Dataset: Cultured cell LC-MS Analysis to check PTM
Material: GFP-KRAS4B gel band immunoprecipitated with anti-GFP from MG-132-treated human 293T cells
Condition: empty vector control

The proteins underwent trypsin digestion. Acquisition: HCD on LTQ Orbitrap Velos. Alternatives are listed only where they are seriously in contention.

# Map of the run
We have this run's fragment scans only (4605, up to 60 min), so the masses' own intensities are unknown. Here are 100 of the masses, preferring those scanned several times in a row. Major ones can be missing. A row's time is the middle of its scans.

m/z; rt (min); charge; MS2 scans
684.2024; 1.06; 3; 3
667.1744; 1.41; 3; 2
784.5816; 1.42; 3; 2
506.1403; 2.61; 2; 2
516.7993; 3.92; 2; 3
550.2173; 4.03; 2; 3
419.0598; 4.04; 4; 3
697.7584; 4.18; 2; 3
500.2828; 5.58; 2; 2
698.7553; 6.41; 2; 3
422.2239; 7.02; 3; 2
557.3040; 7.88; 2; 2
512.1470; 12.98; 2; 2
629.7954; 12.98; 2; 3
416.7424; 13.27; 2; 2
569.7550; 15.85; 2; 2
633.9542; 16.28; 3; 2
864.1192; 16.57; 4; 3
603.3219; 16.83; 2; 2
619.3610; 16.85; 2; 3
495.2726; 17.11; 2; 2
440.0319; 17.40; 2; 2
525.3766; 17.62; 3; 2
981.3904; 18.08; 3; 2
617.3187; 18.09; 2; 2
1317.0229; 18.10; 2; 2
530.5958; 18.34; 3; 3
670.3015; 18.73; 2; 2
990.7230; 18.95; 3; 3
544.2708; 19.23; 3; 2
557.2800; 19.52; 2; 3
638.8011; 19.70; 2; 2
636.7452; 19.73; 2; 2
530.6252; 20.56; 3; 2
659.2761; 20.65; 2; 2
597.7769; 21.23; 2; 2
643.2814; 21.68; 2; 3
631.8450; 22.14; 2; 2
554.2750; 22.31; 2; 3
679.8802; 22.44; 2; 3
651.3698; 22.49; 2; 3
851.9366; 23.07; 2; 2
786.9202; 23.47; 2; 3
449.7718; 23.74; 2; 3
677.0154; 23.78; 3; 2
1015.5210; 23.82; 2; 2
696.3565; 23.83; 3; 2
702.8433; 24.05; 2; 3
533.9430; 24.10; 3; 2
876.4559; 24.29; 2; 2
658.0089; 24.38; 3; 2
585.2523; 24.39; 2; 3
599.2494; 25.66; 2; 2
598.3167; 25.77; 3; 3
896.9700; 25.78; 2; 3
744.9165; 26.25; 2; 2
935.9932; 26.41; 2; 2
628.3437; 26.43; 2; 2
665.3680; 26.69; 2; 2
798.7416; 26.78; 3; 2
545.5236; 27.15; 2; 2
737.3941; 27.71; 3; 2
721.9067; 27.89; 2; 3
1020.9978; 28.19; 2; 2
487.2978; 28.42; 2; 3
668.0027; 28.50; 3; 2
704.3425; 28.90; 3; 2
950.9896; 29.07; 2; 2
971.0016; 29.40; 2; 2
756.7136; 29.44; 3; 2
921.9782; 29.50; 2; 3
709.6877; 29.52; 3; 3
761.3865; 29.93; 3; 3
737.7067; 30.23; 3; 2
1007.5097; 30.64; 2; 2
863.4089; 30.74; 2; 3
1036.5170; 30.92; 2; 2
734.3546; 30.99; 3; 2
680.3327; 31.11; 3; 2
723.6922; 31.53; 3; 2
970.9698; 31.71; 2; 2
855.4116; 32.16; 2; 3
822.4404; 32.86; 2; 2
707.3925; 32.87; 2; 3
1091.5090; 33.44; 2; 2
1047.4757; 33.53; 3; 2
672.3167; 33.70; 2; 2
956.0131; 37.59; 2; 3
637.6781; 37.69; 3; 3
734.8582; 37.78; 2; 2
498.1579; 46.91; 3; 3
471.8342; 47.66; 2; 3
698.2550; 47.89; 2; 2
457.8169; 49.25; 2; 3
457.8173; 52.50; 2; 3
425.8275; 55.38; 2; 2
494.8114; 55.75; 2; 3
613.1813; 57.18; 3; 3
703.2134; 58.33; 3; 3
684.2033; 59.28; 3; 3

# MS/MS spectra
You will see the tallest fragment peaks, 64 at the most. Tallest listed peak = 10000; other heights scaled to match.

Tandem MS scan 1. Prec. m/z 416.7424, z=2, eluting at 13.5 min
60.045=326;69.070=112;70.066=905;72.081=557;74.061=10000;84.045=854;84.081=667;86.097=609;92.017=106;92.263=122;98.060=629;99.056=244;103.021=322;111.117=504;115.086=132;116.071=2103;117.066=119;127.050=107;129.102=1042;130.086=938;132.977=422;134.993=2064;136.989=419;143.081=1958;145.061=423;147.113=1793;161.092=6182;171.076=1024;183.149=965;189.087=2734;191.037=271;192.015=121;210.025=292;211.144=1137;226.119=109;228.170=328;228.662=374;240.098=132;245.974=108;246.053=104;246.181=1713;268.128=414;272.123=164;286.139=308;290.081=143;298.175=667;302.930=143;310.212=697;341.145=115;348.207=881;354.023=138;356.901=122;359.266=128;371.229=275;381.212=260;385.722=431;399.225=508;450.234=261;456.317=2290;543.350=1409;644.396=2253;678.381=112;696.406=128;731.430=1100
Identified fragments: [(60.045, "immonium S"), (70.066, "immonium P"), (72.081, "immonium V"), (74.061, "a_1"), (84.081, "immonium K-17"), (86.097, "immonium L/I"), (129.102, "y_1-18"), (130.086, "y_1-17"), (147.113, "y_1"), (161.092, "a_2"), (171.076, "b_2-18"), (183.149, "int PI-28"), (189.087, "b_2"), (211.144, "int PI"), (228.170, "y_2-18"), (228.662, "y_4^2+"), (246.181, "y_2"), (268.128, "int TSP-18"), (272.123, "b_3-18"), (286.139, "int TSP"), (298.175, "int SPI"), (310.212, "int PIV"), (359.266, "y_3"), (399.225, "int TSPI"), (456.317, "y_4"), (543.350, "y_5"), (644.396, "y_6"), (731.430, "y_7")]
Top candidate: TSTSPIVK
How sure: confident

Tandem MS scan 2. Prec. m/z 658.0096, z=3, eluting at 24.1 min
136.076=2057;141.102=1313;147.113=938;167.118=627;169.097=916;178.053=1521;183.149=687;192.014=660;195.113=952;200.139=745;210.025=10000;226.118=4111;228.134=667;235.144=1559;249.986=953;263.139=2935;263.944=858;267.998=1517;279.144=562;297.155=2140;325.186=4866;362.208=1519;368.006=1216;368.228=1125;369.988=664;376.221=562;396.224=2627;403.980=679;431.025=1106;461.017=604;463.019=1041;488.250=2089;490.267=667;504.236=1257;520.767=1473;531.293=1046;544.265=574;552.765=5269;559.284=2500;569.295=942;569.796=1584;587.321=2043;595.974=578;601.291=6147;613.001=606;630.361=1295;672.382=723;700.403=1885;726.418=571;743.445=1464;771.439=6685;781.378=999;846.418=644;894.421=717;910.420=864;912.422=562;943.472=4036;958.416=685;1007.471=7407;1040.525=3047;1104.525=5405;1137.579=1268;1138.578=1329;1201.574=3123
Identified fragments: [(136.076, "immonium Y"), (141.102, "a_2"), (147.113, "y_1"), (167.118, "int PP-28"), (169.097, "b_2"), (195.113, "int PP"), (200.139, "int QV-28"), (226.118, "int PQ"), (228.134, "int QV"), (235.144, "int VY-28"), (263.139, "int VY"), (279.144, "b_3-18"), (297.155, "b_3"), (325.186, "int PQV"), (362.208, "int VYV"), (368.228, "a_4"), (376.221, "int YVL"), (396.224, "b_4"), (488.250, "int PQVY"), (490.267, "int QVYV"), (504.236, "y_8^2+"), (520.767, "y_9-64^2+"), (531.293, "a_5"), (552.765, "y_9^2+"), (559.284, "b_5"), (569.295, "y_10-64^2+"), (587.321, "int PQVYV"), (601.291, "y_10^2+"), (700.403, "int PQVYVL"), (743.445, "a_7"), (771.439, "b_7"), (781.378, "y_6"), (846.418, "y_7-64"), (910.420, "y_7"), (943.472, "y_8-64"), (1007.471, "y_8"), (1040.525, "y_9-64"), (1104.525, "y_9"), (1137.579, "y_10-64"), (1138.578, "y_10-64 13C"), (1201.574, "y_10")]
Top candidate: APQVYVLPPPEEEM[Oxidation]TKK
How sure: confident

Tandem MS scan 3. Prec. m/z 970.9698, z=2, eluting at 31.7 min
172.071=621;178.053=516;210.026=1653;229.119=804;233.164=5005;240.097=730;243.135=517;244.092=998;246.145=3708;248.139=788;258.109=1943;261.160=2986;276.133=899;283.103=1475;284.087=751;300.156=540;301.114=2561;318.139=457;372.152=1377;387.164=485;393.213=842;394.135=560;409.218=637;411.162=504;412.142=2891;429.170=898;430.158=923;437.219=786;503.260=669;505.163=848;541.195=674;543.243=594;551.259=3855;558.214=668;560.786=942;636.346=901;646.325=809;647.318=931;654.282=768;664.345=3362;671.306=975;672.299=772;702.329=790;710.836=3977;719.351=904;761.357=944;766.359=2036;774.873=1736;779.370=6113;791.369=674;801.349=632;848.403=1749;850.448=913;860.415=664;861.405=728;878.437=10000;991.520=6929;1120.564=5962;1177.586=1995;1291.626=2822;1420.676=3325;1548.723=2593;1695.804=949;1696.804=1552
Identified fragments: [(172.071, "int GN"), (229.119, "y_2-17"), (233.164, "int FI-28"), (240.097, "int EQ-18"), (243.135, "int LE"), (244.092, "int NE"), (246.145, "y_2"), (248.139, "int QF-28"), (258.109, "int EQ"), (261.160, "int FI"), (276.133, "int QF"), (283.103, "int EGN-18"), (300.156, "b_3"), (301.114, "int EGN"), (372.152, "int NEQ"), (393.213, "y_3"), (409.218, "a_4"), (429.170, "int GNEQ"), (430.158, "int EGNE"), (437.219, "b_4"), (503.260, "y_4-18"), (551.259, "b_5"), (560.786, "b_10^2+"), (636.346, "a_6"), (646.325, "b_12^2+"), (647.318, "b_6-17"), (664.345, "b_6"), (702.329, "b_13-17^2+"), (710.836, "b_13^2+"), (761.357, "b_7-18"), (766.359, "b_14-17^2+"), (774.873, "b_14^2+"), (779.370, "b_7"), (848.403, "b_15^2+"), (850.448, "a_8"), (860.415, "b_8-18"), (861.405, "b_8-17"), (878.437, "b_8"), (991.520, "b_9"), (1120.564, "b_10"), (1177.586, "b_11"), (1291.626, "b_12"), (1420.676, "b_13"), (1548.723, "b_14"), (1695.804, "b_15"), (1696.804, "b_15 13C")]
Top candidate: LGEHNIDVLEGNEQFIN
How sure: confident
Source protein: Trypsin (P00761, Sus scrofa), a common contaminant

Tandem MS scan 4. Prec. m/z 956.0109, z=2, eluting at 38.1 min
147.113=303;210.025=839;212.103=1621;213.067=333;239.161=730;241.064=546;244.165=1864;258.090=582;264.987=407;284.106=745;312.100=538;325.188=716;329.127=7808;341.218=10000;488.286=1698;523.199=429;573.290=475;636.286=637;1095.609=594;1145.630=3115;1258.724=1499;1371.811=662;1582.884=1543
Identified fragments: [(147.113, "y_1"), (212.103, "int PN"), (244.165, "y_2"), (258.090, "b_2"), (325.188, "int PNL"), (329.127, "b_3"), (341.218, "y_3"), (488.286, "y_4"), (523.199, "b_5-17"), (636.286, "b_6-17"), (1145.630, "y_11"), (1258.724, "y_12"), (1371.811, "y_13"), (1582.884, "y_15")]
Top candidate: C[Carbamidomethyl]PAPNLLGGPSVFIFPPK
How sure: confident

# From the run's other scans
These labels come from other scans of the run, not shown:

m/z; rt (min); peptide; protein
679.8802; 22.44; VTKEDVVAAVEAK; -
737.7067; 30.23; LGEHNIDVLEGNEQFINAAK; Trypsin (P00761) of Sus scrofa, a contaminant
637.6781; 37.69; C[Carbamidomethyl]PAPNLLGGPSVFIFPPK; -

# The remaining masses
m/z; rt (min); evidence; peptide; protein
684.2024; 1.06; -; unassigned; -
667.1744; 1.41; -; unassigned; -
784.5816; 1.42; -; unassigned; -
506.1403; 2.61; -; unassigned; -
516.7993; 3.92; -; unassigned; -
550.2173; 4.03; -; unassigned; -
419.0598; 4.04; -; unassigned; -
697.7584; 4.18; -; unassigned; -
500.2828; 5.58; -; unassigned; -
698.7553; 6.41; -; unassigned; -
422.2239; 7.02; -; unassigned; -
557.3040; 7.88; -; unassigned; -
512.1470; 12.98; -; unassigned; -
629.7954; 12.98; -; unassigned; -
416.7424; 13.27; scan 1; TSTSPIVK; -
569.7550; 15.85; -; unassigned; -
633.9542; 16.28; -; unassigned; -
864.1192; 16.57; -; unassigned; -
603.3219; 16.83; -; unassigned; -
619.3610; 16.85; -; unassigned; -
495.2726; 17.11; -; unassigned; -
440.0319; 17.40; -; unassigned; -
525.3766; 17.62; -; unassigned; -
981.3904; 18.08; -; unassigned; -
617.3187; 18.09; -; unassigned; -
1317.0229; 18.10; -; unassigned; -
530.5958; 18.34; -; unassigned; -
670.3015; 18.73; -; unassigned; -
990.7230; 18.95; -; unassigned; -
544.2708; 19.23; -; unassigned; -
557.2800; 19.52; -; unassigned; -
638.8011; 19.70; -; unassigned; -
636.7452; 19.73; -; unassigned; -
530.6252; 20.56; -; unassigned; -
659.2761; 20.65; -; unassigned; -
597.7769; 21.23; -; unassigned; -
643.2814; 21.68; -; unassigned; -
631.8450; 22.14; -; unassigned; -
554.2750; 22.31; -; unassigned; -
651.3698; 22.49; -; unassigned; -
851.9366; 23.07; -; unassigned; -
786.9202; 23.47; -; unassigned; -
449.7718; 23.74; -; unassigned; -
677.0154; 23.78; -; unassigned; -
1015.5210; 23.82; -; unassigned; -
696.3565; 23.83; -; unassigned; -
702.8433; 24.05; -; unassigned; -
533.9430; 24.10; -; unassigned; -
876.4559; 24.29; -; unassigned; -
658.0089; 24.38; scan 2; APQVYVLPPPEEEM[Oxidation]TKK; -
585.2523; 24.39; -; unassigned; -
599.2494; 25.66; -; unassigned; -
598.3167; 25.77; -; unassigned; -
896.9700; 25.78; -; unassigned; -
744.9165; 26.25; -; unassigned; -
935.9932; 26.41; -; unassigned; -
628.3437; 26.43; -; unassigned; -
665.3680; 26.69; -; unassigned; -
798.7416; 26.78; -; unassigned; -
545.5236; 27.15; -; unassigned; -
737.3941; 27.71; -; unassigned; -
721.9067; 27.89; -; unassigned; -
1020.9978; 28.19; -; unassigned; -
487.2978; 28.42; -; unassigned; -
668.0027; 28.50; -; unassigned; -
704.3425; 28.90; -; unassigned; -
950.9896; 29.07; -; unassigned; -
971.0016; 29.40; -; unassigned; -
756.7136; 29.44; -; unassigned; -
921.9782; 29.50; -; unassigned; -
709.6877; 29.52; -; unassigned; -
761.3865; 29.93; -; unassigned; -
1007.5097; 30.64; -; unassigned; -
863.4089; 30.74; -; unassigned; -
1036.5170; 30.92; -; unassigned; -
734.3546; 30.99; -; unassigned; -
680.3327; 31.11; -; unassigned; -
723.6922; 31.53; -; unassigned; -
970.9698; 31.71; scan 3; LGEHNIDVLEGNEQFIN; Trypsin (P00761) of Sus scrofa, a contaminant
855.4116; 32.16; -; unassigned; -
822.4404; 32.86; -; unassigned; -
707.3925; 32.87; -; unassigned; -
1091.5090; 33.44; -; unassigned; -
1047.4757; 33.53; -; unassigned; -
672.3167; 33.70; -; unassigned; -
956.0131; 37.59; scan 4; C[Carbamidomethyl]PAPNLLGGPSVFIFPPK; -
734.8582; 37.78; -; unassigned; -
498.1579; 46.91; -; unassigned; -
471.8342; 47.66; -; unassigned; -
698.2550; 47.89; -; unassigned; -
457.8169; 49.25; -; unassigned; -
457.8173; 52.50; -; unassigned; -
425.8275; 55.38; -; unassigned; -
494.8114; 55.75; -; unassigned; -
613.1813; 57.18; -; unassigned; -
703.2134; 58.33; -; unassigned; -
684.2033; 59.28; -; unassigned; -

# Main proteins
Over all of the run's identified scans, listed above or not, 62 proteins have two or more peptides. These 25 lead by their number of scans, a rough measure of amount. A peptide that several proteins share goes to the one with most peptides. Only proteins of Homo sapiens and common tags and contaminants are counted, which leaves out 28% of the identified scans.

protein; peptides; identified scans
Green fluorescent protein (GFP, P42212, Aequorea victoria); 13; 25
GTPase KRas (KRAS, P01116); 10; 17
Keratin, type II cytoskeletal 1 (KRT1, P04264), a common contaminant; 16; 16
Alpha-enolase (ENO1, P06733); 13; 14
Heterogeneous nuclear ribonucleoprotein H (HNRNPH1, P31943); 12; 14
Keratin, type I cytoskeletal 10 (KRT10, P13645), a common contaminant; 12; 14
Trypsin (P00761, Sus scrofa), a common contaminant; 6; 14
Tubulin alpha-1B chain (TUBA1B, P68363) (or a close relative); 8; 12
Elongation factor 1-alpha 1 (EEF1A1, P68104) (or a close relative); 10; 11
Large ribosomal subunit protein uL4 (RPL4, P36578); 10; 10
Eukaryotic initiation factor 4A-I (EIF4A1, P60842); 8; 9
Y-box-binding protein 1 (YBX1, P67809); 7; 8
Actin, cytoplasmic 2 (ACTG1, P63261) (or a close relative); 7; 7
Large ribosomal subunit protein uL30 (RPL7, P18124); 7; 7
Keratin, type I cytoskeletal 9 (KRT9, P35527), a common contaminant; 7; 7
Keratin, type II cytoskeletal 2 epidermal (KRT2, P35908), a common contaminant; 7; 7
ATP synthase F(1) complex subunit beta, mitochondrial (ATP5F1B, P06576); 6; 7
Keratin, type I cytoskeletal 18 (KRT18, P05783); 6; 6
Heat shock 70 kDa protein 1A (HSPA1A, P0DMV8); 6; 6
Tubulin beta chain (TUBB, P07437); 6; 6
RuvB-like 2 (RUVBL2, Q9Y230); 6; 6
Albumin (ALB, P02769, Bos taurus), a common contaminant; 6; 6
Probable ATP-dependent RNA helicase DDX41 (DDX41, Q9UJV9); 5; 5
Eukaryotic initiation factor 4A-III (EIF4A3, P38919); 5; 5
Ubiquitin-ribosomal protein eL40 fusion protein (UBA52, P62987) (or a close relative); 4; 5